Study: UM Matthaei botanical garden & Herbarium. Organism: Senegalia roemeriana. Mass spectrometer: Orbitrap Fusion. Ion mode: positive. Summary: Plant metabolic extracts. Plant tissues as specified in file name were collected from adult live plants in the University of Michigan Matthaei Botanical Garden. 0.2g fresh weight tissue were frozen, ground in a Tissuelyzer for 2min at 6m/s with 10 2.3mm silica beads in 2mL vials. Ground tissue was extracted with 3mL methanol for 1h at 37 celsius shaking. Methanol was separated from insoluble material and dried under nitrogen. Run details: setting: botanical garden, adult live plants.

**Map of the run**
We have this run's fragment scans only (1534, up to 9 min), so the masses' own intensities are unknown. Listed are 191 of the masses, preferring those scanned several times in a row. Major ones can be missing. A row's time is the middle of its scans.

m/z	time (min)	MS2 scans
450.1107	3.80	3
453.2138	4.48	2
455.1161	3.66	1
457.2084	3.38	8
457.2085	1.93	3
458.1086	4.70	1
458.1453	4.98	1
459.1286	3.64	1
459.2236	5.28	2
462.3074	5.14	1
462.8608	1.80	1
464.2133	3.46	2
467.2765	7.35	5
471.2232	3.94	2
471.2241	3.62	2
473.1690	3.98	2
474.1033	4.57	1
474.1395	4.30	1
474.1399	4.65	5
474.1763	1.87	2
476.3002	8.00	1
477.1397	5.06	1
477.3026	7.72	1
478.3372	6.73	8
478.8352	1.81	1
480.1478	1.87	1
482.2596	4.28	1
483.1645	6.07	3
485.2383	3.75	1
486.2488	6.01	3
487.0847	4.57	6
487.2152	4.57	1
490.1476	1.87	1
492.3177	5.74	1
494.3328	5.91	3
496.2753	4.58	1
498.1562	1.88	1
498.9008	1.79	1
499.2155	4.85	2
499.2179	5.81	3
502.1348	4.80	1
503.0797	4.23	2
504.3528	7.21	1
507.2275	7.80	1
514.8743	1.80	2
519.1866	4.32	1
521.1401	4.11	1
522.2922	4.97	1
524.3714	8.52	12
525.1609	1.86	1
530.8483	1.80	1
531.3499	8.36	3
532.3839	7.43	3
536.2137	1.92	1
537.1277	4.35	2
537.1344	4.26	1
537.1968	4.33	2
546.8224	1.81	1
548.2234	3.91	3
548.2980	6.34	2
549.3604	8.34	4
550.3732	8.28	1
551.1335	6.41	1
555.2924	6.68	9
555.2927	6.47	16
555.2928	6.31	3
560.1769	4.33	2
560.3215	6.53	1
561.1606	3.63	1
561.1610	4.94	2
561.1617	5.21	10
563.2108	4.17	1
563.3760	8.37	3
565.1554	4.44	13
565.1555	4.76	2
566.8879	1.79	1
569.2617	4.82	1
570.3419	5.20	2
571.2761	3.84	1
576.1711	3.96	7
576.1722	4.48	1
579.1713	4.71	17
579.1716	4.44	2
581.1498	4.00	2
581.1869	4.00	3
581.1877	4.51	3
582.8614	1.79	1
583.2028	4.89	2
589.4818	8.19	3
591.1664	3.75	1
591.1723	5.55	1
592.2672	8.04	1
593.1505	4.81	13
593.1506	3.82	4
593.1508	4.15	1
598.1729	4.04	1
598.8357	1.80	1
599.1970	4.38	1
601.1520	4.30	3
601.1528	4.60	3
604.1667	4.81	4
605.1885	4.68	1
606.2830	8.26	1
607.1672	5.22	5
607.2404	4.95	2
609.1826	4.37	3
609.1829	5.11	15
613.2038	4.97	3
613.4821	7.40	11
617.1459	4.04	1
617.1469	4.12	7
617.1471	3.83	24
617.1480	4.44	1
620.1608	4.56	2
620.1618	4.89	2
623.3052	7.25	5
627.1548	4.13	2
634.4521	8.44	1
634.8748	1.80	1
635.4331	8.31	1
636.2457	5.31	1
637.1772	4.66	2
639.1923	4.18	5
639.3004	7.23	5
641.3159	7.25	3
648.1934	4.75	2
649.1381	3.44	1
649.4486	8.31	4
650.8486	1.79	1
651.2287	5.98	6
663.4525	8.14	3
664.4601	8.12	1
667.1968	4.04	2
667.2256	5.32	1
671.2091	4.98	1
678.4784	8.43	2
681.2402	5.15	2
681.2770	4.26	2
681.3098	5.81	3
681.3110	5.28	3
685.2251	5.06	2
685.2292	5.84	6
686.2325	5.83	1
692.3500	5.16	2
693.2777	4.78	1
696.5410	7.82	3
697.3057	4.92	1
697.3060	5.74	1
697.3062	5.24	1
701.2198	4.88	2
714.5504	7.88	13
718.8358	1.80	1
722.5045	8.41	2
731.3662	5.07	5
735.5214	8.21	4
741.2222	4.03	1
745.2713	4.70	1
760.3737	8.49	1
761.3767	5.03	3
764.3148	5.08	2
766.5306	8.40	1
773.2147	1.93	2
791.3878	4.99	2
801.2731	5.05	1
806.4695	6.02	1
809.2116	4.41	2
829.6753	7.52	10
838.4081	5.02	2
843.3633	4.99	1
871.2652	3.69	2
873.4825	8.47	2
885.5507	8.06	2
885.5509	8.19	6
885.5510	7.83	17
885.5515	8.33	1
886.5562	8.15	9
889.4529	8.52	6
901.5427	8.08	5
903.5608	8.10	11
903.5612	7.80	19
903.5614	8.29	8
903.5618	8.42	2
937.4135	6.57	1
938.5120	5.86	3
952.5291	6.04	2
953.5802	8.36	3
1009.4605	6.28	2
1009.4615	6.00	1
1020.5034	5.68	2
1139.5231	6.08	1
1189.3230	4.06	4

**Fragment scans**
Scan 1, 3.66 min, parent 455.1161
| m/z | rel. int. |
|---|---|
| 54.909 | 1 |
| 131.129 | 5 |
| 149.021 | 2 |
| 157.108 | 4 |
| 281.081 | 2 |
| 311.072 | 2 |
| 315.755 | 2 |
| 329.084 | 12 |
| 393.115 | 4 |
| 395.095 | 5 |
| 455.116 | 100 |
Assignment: Losses from the precursor: C2H4O2 to 395.095. Likely Licoagroside B, Cc1occc(=O)c1OC1OC(COC(=O)CC(C)(O)CC(=O)O)C(O)C(O)C1O or a close isomer (C18H24O12, [M+Na]+).

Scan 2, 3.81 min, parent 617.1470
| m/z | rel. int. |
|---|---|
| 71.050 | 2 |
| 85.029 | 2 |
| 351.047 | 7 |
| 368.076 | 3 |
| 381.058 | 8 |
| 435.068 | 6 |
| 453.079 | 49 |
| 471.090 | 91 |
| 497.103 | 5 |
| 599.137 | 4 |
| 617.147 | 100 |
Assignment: Losses from the precursor: C6H10O4 to 471.090. Likely 2''-O-rhamnosylisoorietin, CC1OC(OC2C(c3c(O)cc4oc(-c5ccc(O)c(O)c5)cc(=O)c4c3O)OC(CO)C(O)C2O)C(O)C(O)C1O or a close isomer (C27H30O15, [M+Na]+).
Structure candidates for C27H30O15 [M+Na]+, most likely first:
- 2''-O-rhamnosylisoorietin, CC1OC(OC2C(c3c(O)cc4oc(-c5ccc(O)c(O)c5)cc(=O)c4c3O)OC(CO)C(O)C2O)C(O)C(O)C1O: 0.26
- Orientin 2''-O-rhamnoside, CC1OC(OC2C(c3c(O)cc(O)c4c(=O)cc(-c5ccc(O)c(O)c5)oc34)OC(CO)C(O)C2O)C(O)C(O)C1O: 0.06
- CC1OC(OC2C(c3c(O)cc(O)c4c(=O)c(O)c(-c5ccc(O)cc5)oc34)OC(CO)C(O)C2O)C(O)C(O)C1O: 0.03
- other: 0.65

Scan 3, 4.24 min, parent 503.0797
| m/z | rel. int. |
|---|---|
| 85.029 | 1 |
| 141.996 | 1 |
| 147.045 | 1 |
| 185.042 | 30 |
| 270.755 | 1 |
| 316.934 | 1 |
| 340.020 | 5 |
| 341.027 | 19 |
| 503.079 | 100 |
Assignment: Losses from the precursor: C6H10O5 to 341.027. [M+Na]+ of C21H20O13; a weak lead is Myricetin-3-O-galactoside, O=c1c(OC2OC(CO)C(O)C(O)C2O)c(-c2cc(O)c(O)c(O)c2)oc2cc(O)cc(O)c12 or something close to it. Likely class: Flavonoids.

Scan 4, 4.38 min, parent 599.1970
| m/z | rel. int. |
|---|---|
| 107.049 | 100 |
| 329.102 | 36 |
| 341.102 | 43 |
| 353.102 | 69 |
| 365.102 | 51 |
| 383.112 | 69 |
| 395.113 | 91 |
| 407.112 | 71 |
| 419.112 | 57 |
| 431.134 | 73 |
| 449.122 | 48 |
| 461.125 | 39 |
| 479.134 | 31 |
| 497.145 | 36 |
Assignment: [M+H]+ of C27H34O15; best candidate, uncertain: Phloretin + C-Hex, C-Hex, O=C(CCc1ccc(O)cc1)c1c(O)c(C2OC(CO)C(O)C(O)C2O)c(O)c(C2OC(CO)C(O)C(O)C2O)c1O. Likely class: Linear 1,3-diarylpropanoids.
Structure candidates for C27H34O15 [M+H]+, most likely first:
- Phloretin + C-Hex, C-Hex, O=C(CCc1ccc(O)cc1)c1c(O)c(C2OC(CO)C(O)C(O)C2O)c(O)c(C2OC(CO)C(O)C(O)C2O)c1O: 0.52
- O=C(CCc1cc(C2OC(CO)C(O)C(O)C2O)c(O)c(C2OC(CO)C(O)C(O)C2O)c1)c1c(O)cc(O)cc1O: 0.03
- other: 0.45

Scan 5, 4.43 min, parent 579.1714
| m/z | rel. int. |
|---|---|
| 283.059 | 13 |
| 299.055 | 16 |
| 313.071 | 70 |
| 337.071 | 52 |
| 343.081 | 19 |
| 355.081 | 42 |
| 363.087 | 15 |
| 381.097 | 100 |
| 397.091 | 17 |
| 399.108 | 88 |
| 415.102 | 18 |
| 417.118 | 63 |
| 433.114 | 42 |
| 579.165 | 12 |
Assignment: Losses from the precursor: C6H10O4 to 433.114, C6H10O5 to 417.118, C6H12O6 to 399.108. [M+H]+ of C27H30O14; a weak lead is Farobin a, CC1OC(c2c(OC3OC(CO)C(O)C(O)C3O)cc3oc(-c4ccc(O)c(O)c4)cc(=O)c3c2O)CC(O)C1O or something close to it. Likely class: Flavonoids.

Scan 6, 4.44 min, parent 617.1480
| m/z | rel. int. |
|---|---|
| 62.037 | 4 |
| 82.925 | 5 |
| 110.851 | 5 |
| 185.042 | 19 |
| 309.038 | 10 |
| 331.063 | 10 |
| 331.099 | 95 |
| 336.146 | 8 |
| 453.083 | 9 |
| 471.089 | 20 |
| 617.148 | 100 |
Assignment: Losses from the precursor: C6H10O4 to 471.089. [M+Na]+ of C27H30O15; a weak lead is Kaempferol-7-O-neohesperidoside, CC1OC(OC2C(Oc3cc(O)c4c(=O)c(O)c(-c5ccc(O)cc5)oc4c3)OC(CO)C(O)C2O)C(O)C(O)C1O or something close to it. Likely class: Flavonoids.

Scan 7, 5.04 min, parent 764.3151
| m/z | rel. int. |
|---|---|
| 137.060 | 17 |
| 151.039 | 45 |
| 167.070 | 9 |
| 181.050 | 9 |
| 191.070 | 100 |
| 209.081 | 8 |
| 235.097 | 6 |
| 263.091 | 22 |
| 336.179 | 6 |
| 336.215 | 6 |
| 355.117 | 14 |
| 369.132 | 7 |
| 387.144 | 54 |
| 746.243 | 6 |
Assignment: [M+NH4]+ of C37H46O16; a weak lead is COc1cc(C2OC(c3cc(OC)c(OC(CO)C(O)c4ccc(OC5OC(CO)C(O)C(O)C5O)c(OC)c4)c(OC)c3)C3COCC23)ccc1O or something close to it. Likely class: Lignan glycosides.

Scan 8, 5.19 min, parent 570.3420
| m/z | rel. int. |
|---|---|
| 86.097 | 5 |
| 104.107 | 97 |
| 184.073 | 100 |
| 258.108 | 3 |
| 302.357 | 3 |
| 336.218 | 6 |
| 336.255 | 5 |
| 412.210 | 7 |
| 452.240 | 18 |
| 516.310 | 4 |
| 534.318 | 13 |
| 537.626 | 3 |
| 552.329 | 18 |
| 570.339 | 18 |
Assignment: A weak lead: LPC 18:1;O3, C26H52NO10P, [M+H]+.

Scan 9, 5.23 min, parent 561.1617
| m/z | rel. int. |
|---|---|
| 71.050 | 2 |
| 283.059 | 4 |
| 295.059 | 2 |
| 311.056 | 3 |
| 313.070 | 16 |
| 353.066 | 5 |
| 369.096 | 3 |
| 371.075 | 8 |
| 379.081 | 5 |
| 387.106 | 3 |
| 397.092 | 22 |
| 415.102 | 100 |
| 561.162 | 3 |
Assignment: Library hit: CC1OC(c2c(O)cc3oc(-c4ccc(O)cc4)cc(=O)c3c2O)C(OC2OC(C)C(O)C(O)C2O)C(O)C1=O; C27H28O13; [M+H]+. A positional isomer or stereoisomer could give the same spectrum. (Phenylpropanoids and polyketides > Flavonoids)

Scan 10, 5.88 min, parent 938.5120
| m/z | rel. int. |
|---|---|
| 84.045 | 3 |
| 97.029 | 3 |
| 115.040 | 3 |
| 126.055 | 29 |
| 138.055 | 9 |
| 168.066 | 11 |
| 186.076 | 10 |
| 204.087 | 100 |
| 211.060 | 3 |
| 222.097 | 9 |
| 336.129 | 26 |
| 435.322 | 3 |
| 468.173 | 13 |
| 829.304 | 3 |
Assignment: [M+H]+ of C48H75NO17; a weak lead is CC(=O)NC1C(OC2CCC3(C)C(CCC4(C)C3CC=C3C5CC(C)(C)C6CC5(C(=O)O6)C(O)CC34C)C2(C)C)OC(COC2OCC(O)C(O)C2OC2OCC(O)C(O)C2O)C(O)C1O or something close to it. Likely class: Prenol lipids.
Structure candidates for C48H75NO17 [M+H]+, most likely first:
- CC(=O)NC1C(OC2CCC3(C)C(CCC4(C)C3CC=C3C5CC(C)(C)C6CC5(C(=O)O6)C(O)CC34C)C2(C)C)OC(COC2OCC(O)C(O)C2OC2OCC(O)C(O)C2O)C(O)C1O: 0.34
- other: 0.66

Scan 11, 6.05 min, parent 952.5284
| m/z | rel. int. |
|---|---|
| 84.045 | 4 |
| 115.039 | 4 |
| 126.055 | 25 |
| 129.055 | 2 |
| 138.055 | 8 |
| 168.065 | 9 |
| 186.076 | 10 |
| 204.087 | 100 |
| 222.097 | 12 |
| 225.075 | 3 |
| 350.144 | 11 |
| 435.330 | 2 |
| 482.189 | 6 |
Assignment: [M+H]+ of C49H77NO17; a weak lead is porsapogenin 7, CC(=O)NC1C(OC2CCC3(C)C(CCC4(C)C3CC=C3C5CC(C)(C)C6CC5(C(=O)O6)C(O)CC34C)C2(C)C)OC(COC2OC(C)C(O)C(O)C2OC2OCC(O)C(O)C2O)C(O)C1O or something close to it. Likely class: Prenol lipids.

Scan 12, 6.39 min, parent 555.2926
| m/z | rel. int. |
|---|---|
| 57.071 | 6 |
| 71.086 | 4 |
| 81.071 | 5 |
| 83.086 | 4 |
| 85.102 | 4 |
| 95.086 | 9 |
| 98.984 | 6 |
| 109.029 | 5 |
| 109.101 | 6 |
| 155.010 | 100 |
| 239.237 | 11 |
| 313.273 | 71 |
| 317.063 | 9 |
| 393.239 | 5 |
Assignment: A weak lead: LPI 16:0, C25H49O12P, [M+H-H2O]+.

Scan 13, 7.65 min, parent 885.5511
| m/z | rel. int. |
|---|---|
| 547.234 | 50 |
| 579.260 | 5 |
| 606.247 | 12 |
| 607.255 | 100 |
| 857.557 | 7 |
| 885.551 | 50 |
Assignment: [M+H]+ of C55H72N4O6; a weak lead is Pheophytin-b, C=Cc1c(C)c2cc3nc(c4c5[nH]c(cc6nc(cc1[nH]2)C(C=O)=C6CC)c(C)c5C(=O)C4C(=O)OC)C(CCC(=O)OCC=C(C)CCCC(C)CCCC(C)CCCC(C)C)C3C or something close to it. Likely class: Tetrapyrroles and derivatives.

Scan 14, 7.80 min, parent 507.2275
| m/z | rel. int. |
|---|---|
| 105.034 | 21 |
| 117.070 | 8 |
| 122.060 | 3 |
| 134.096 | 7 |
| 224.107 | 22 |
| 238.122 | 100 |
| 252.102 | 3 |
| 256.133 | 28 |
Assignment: C32H30N2O4, seen as [M+H]+. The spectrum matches Asperphenamate, O=C(NC(COC(=O)C(Cc1ccccc1)NC(=O)c1ccccc1)Cc1ccccc1)c1ccccc1 (MSI level 2). Class: Carboxylic acids and derivatives.

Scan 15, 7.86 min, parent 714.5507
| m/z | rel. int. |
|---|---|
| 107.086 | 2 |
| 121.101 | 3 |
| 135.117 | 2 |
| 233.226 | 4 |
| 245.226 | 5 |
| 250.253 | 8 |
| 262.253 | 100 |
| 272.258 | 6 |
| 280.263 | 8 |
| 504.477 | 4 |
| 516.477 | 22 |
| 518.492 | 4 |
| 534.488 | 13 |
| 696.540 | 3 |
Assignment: Losses from the precursor: C6H12O6 to 534.488. A weak lead: HexCer 34:2;O3, C40H75NO9, [M+H]+.

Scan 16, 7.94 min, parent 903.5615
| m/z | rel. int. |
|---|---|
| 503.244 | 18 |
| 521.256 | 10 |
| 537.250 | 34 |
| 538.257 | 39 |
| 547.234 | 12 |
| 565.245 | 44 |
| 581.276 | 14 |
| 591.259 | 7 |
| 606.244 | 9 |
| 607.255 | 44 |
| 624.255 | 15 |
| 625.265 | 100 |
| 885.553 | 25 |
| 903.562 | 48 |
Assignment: Losses from the precursor: H2O to 885.553. [M+H]+ of C55H74N4O7; a weak lead is C=Cc1c(C)c2cc3nc(c4c5nc(cc6[nH]c(cc1[nH]2)c(C)c6CC)C(C)=C5C(=O)OC4(O)C(=O)OC)C(CCC(=O)OCC=C(C)CCCC(C)CCCC(C)CCCC(C)C)C3C or something close to it. Likely class: Tetrapyrroles and derivatives.

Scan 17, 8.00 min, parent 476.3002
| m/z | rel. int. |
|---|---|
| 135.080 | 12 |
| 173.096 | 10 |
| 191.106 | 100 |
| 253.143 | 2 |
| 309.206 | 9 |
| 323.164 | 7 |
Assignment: Likely CCCCOCCOCC(O)COc1ccc(C(C)(C)c2ccc(OCC3CO3)cc2)cc1 (C27H38O6, [M+NH4]+). Likely class: Benzene and substituted derivatives.
Structure candidates for C27H38O6 [M+NH4]+, most likely first:
- CCCCOCCOCC(O)COc1ccc(C(C)(C)c2ccc(OCC3CO3)cc2)cc1: 0.78
- other: 0.22

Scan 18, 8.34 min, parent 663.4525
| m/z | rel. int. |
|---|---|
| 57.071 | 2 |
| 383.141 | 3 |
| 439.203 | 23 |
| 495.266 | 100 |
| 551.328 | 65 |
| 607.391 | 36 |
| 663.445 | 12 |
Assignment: [M+H]+, C42H63O4P, CC(C)(C)c1ccc(OP(=O)(Oc2ccc(C(C)(C)C)cc2C(C)(C)C)Oc2ccc(C(C)(C)C)cc2C(C)(C)C)c(C(C)(C)C)c1, Tris(2,4-di-tert-butylphenyl)phosphate [level 2]. (Organic acids and derivatives > Organic phosphoric acids and derivatives)

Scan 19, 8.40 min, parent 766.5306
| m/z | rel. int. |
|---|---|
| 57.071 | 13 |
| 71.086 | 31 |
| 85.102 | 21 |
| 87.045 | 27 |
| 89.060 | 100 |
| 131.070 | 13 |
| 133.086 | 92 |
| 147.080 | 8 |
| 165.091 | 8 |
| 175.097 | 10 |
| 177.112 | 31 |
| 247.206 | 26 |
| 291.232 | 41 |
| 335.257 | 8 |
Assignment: [M+NH4]+ of C39H72O13; a weak lead is CCCCCCCCCc1ccc(OCCOCCOCCOCCOCCOCCOCCOCCOCCOCCOCCOCCO)cc1 or something close to it.
Structure candidates for C39H72O13 [M+NH4]+, most likely first:
- CCCCCCCCCc1ccc(OCCOCCOCCOCCOCCOCCOCCOCCOCCOCCOCCOCCO)cc1: 0.33
- CCCCCCC(C)(C)c1ccc(OCCOCCOCCOCCOCCOCCOCCOCCOCCOCCOCCOCCO)cc1: 0.04
- other: 0.63

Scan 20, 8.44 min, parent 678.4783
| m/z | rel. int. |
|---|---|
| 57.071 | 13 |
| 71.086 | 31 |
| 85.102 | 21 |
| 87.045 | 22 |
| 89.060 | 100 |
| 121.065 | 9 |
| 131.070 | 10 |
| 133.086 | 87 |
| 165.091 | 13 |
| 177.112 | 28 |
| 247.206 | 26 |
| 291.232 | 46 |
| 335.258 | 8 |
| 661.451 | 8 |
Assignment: [M+NH4]+ of C35H64O11; a weak lead is CCCCCCCCCc1ccc(OCCOCCOCCOCCOCCOCCOCCOCCOCCOCCO)cc1 or something close to it. Likely class: Phenol ethers.
Structure candidates for C35H64O11 [M+NH4]+, most likely first:
- CCCCCCCCCc1ccc(OCCOCCOCCOCCOCCOCCOCCOCCOCCOCCO)cc1: 0.18
- CCCCCCC(C)(C)c1ccc(OCCOCCOCCOCCOCCOCCOCCOCCOCCOCCO)cc1: 0.14
- CC(C)CC(C)CC(C)c1ccc(OCCOCCOCCOCCOCCOCCOCCOCCOCCOCCO)cc1: 0.06
- other: 0.62

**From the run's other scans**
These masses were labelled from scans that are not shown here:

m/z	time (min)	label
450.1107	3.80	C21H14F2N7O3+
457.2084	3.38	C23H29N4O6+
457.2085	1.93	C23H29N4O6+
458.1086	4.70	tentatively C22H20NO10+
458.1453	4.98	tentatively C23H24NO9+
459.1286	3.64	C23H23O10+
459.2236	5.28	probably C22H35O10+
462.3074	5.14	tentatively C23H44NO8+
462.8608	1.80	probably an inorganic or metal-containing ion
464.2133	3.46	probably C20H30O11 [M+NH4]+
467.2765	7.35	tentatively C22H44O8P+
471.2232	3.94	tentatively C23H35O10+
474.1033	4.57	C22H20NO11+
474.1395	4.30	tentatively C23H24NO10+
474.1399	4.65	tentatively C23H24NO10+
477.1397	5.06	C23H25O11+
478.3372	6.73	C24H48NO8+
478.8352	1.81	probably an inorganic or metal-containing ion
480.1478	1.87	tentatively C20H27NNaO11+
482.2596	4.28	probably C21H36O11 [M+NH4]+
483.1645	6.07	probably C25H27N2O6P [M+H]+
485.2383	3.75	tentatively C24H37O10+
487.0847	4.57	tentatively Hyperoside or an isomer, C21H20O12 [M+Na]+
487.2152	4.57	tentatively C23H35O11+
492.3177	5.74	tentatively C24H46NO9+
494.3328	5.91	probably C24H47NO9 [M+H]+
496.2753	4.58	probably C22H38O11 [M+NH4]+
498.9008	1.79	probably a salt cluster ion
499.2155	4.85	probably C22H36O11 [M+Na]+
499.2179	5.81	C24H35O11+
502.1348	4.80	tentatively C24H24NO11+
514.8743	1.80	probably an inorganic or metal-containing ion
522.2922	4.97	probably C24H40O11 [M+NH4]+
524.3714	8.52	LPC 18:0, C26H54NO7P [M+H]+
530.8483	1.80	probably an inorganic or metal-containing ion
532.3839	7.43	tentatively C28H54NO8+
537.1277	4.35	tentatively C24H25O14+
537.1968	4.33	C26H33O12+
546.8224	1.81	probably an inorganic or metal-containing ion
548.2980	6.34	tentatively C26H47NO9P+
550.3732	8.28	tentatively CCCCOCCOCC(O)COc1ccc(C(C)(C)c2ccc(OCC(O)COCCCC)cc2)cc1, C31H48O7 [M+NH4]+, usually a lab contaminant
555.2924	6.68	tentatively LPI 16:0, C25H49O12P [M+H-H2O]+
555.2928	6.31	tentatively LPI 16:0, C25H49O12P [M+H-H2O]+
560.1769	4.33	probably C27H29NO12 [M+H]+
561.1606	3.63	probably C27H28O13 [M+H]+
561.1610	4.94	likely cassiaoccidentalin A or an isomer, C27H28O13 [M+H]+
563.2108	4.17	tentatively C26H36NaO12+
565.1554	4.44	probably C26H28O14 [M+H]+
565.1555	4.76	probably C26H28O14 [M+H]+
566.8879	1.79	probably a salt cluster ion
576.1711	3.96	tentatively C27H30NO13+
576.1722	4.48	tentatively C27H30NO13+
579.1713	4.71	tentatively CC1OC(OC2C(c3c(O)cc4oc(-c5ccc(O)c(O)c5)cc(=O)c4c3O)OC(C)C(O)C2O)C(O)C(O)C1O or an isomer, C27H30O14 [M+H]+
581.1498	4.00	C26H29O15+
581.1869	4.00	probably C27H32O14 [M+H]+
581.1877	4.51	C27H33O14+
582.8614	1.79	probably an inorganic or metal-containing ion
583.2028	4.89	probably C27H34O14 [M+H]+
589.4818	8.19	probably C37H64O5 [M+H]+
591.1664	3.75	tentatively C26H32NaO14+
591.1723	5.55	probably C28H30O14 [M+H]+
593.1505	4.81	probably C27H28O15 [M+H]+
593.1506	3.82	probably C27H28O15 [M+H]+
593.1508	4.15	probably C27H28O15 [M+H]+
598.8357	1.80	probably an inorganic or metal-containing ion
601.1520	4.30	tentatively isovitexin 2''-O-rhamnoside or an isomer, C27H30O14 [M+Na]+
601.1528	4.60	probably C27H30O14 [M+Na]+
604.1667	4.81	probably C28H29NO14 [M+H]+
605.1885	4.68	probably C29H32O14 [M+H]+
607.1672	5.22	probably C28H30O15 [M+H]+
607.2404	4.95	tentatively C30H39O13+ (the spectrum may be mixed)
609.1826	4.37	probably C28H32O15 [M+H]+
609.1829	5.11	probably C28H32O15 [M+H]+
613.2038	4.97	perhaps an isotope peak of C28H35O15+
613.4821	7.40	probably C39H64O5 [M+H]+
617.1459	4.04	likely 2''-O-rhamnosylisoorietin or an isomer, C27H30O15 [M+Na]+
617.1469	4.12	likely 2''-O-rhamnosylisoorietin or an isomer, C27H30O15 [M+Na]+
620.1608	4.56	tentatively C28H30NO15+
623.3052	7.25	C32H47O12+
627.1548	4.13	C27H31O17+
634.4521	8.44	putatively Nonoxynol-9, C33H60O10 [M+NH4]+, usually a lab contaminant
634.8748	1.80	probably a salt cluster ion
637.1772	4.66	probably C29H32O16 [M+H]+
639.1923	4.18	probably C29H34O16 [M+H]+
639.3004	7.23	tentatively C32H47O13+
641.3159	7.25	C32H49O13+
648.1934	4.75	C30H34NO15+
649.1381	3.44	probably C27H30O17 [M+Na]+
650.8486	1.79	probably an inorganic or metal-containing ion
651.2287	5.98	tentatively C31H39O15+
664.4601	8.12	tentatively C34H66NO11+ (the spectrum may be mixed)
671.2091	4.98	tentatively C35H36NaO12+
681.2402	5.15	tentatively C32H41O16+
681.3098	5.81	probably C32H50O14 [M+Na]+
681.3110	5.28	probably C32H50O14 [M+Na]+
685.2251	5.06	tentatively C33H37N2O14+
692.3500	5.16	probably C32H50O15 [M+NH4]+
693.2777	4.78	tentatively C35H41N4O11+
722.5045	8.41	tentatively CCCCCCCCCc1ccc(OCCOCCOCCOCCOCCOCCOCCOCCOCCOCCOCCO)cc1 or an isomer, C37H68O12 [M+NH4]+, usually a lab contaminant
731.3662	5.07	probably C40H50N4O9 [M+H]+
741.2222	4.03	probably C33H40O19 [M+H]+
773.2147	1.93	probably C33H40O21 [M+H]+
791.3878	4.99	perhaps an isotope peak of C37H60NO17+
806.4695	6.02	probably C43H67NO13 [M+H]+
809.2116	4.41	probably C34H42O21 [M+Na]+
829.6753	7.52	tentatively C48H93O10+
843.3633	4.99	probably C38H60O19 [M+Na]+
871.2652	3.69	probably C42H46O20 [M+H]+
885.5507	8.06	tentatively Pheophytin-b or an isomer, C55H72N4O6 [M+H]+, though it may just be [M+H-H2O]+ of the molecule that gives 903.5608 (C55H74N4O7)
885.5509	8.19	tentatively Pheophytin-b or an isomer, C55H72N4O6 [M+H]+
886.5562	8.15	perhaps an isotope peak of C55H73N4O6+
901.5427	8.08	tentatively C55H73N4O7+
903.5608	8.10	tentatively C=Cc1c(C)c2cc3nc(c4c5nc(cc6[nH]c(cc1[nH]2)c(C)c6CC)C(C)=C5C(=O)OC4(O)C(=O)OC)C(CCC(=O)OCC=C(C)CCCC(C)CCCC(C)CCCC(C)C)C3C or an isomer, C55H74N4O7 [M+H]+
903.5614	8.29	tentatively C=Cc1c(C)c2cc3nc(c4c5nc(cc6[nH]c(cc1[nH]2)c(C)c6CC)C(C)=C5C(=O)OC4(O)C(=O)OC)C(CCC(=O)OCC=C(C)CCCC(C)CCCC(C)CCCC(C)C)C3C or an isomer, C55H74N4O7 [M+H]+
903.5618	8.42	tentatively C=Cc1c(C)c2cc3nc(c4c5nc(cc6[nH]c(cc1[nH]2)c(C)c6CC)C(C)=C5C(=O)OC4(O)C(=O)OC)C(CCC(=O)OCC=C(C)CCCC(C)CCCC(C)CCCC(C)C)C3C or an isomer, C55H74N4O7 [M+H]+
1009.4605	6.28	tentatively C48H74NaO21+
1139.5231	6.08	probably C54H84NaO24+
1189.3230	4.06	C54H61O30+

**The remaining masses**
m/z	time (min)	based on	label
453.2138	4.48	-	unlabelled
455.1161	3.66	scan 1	likely Licoagroside B or an isomer, C18H24O12 [M+Na]+
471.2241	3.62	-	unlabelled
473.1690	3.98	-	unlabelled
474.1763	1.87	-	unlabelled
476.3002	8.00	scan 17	likely CCCCOCCOCC(O)COc1ccc(C(C)(C)c2ccc(OCC3CO3)cc2)cc1, C27H38O6 [M+NH4]+, usually a lab contaminant
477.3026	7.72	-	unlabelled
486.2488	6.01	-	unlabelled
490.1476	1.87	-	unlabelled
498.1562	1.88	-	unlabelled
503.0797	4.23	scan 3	tentatively Myricetin-3-O-galactoside or an isomer, C21H20O13 [M+Na]+
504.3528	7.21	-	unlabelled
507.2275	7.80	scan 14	putatively Asperphenamate, C32H30N2O4 [M+H]+
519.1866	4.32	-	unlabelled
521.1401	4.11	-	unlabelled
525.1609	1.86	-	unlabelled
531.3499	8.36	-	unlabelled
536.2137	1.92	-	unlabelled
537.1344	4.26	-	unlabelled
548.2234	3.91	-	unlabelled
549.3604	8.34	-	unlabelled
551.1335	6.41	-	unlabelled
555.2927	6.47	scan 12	tentatively LPI 16:0, C25H49O12P [M+H-H2O]+
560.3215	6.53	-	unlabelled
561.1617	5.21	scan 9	putatively CC1OC(c2c(O)cc3oc(-c4ccc(O)cc4)cc(=O)c3c2O)C(OC2OC(C)C(O)C(O)C2O)C(O)C1=O or an isomer, C27H28O13 [M+H]+
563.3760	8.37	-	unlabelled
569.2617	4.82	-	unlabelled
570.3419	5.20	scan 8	tentatively LPC 18:1;O3, C26H52NO10P [M+H]+
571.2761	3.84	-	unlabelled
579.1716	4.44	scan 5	tentatively Farobin a or an isomer, C27H30O14 [M+H]+
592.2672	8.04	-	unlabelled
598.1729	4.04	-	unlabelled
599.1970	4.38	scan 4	tentatively Phloretin + C-Hex, C-Hex, C27H34O15 [M+H]+
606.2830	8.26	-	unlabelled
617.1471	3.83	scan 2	likely 2''-O-rhamnosylisoorietin or an isomer, C27H30O15 [M+Na]+
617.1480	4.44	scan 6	tentatively Kaempferol-7-O-neohesperidoside or an isomer, C27H30O15 [M+Na]+
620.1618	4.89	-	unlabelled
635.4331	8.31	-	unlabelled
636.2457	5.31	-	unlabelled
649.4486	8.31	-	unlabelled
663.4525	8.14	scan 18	putatively Tris(2,4-di-tert-butylphenyl)phosphate, C42H63O4P [M+H]+, usually a lab contaminant
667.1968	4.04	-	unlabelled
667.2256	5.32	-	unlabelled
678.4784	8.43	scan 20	tentatively CCCCCCCCCc1ccc(OCCOCCOCCOCCOCCOCCOCCOCCOCCOCCO)cc1 or an isomer, C35H64O11 [M+NH4]+, usually a lab contaminant
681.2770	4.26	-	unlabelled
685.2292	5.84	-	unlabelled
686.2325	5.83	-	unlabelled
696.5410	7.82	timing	probably [M+H-H2O]+ of the molecule that gives 714.5504 (tentatively HexCer 34:2;O3)
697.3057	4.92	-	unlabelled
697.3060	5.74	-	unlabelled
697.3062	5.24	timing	probably [M+Na]+ of the molecule that gives 692.3500 (C32H50O15)
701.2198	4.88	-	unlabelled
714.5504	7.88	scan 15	tentatively HexCer 34:2;O3, C40H75NO9 [M+H]+
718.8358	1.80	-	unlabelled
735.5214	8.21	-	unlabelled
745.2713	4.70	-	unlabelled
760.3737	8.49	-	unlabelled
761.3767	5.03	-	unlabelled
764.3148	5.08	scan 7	tentatively COc1cc(C2OC(c3cc(OC)c(OC(CO)C(O)c4ccc(OC5OC(CO)C(O)C(O)C5O)c(OC)c4)c(OC)c3)C3COCC23)ccc1O or an isomer, C37H46O16 [M+NH4]+
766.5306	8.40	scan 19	tentatively CCCCCCCCCc1ccc(OCCOCCOCCOCCOCCOCCOCCOCCOCCOCCOCCOCCO)cc1 or an isomer, C39H72O13 [M+NH4]+, usually a lab contaminant
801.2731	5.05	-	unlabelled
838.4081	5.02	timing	probably [M+NH4]+ of the molecule that gives 843.3633 (C38H60O19)
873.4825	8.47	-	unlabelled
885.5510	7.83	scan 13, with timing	tentatively Pheophytin-b or an isomer, C55H72N4O6 [M+H]+, though it may just be [M+H-H2O]+ of the molecule that gives 903.5612 (C55H74N4O7)
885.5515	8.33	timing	probably [M+H-H2O]+ of the molecule that gives 903.5614 (C55H74N4O7)
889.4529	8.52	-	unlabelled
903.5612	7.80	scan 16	tentatively C=Cc1c(C)c2cc3nc(c4c5nc(cc6[nH]c(cc1[nH]2)c(C)c6CC)C(C)=C5C(=O)OC4(O)C(=O)OC)C(CCC(=O)OCC=C(C)CCCC(C)CCCC(C)CCCC(C)C)C3C or an isomer, C55H74N4O7 [M+H]+
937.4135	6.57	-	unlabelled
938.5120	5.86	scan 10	tentatively CC(=O)NC1C(OC2CCC3(C)C(CCC4(C)C3CC=C3C5CC(C)(C)C6CC5(C(=O)O6)C(O)CC34C)C2(C)C)OC(COC2OCC(O)C(O)C2OC2OCC(O)C(O)C2O)C(O)C1O or an isomer, C48H75NO17 [M+H]+
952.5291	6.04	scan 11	tentatively porsapogenin 7 or an isomer, C49H77NO17 [M+H]+
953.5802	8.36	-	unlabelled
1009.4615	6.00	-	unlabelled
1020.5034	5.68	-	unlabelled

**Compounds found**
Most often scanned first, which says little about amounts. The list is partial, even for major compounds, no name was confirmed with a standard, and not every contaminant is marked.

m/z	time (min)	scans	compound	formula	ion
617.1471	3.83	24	likely 2''-O-rhamnosylisoorietin or an isomer	C27H30O15	[M+Na]+
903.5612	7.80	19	tentatively C=Cc1c(C)c2cc3nc(c4c5nc(cc6[nH]c(cc1[nH]2)c(C)c6CC)C(C)=C5C(=O)OC4(O)C(=O)OC)C(CCC(=O)OCC=C(C)CCCC(C)CCCC(C)CCCC(C)C)C3C or an isomer	C55H74N4O7	[M+H]+
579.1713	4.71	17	tentatively CC1OC(OC2C(c3c(O)cc4oc(-c5ccc(O)c(O)c5)cc(=O)c4c3O)OC(C)C(O)C2O)C(O)C(O)C1O or an isomer	C27H30O14	[M+H]+
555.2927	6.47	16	tentatively LPI 16:0	C25H49O12P	[M+H-H2O]+
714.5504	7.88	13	tentatively HexCer 34:2;O3	C40H75NO9	[M+H]+
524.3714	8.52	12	LPC 18:0	C26H54NO7P	[M+H]+
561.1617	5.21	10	putatively CC1OC(c2c(O)cc3oc(-c4ccc(O)cc4)cc(=O)c3c2O)C(OC2OC(C)C(O)C(O)C2O)C(O)C1=O or an isomer	C27H28O13	[M+H]+
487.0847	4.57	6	tentatively Hyperoside or an isomer	C21H20O12	[M+Na]+
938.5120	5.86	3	tentatively CC(=O)NC1C(OC2CCC3(C)C(CCC4(C)C3CC=C3C5CC(C)(C)C6CC5(C(=O)O6)C(O)CC34C)C2(C)C)OC(COC2OCC(O)C(O)C2OC2OCC(O)C(O)C2O)C(O)C1O or an isomer	C48H75NO17	[M+H]+
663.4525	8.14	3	putatively Tris(2,4-di-tert-butylphenyl)phosphate, usually a lab contaminant	C42H63O4P	[M+H]+
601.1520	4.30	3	tentatively isovitexin 2''-O-rhamnoside or an isomer	C27H30O14	[M+Na]+
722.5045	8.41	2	tentatively CCCCCCCCCc1ccc(OCCOCCOCCOCCOCCOCCOCCOCCOCCOCCOCCO)cc1 or an isomer, usually a lab contaminant	C37H68O12	[M+NH4]+
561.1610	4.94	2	likely cassiaoccidentalin A or an isomer	C27H28O13	[M+H]+
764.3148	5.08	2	tentatively COc1cc(C2OC(c3cc(OC)c(OC(CO)C(O)c4ccc(OC5OC(CO)C(O)C(O)C5O)c(OC)c4)c(OC)c3)C3COCC23)ccc1O or an isomer	C37H46O16	[M+NH4]+
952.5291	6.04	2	tentatively porsapogenin 7 or an isomer	C49H77NO17	[M+H]+
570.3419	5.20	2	tentatively LPC 18:1;O3	C26H52NO10P	[M+H]+
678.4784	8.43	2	tentatively CCCCCCCCCc1ccc(OCCOCCOCCOCCOCCOCCOCCOCCOCCOCCO)cc1 or an isomer, usually a lab contaminant	C35H64O11	[M+NH4]+
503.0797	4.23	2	tentatively Myricetin-3-O-galactoside or an isomer	C21H20O13	[M+Na]+
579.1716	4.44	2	tentatively Farobin a or an isomer	C27H30O14	[M+H]+
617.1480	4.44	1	tentatively Kaempferol-7-O-neohesperidoside or an isomer	C27H30O15	[M+Na]+
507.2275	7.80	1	putatively Asperphenamate	C32H30N2O4	[M+H]+
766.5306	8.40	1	tentatively CCCCCCCCCc1ccc(OCCOCCOCCOCCOCCOCCOCCOCCOCCOCCOCCOCCO)cc1 or an isomer, usually a lab contaminant	C39H72O13	[M+NH4]+
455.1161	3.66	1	likely Licoagroside B or an isomer	C18H24O12	[M+Na]+
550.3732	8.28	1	tentatively CCCCOCCOCC(O)COc1ccc(C(C)(C)c2ccc(OCC(O)COCCCC)cc2)cc1, usually a lab contaminant	C31H48O7	[M+NH4]+
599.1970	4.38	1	tentatively Phloretin + C-Hex, C-Hex	C27H34O15	[M+H]+
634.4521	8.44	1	putatively Nonoxynol-9, usually a lab contaminant	C33H60O10	[M+NH4]+
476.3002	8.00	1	likely CCCCOCCOCC(O)COc1ccc(C(C)(C)c2ccc(OCC3CO3)cc2)cc1, usually a lab contaminant	C27H38O6	[M+NH4]+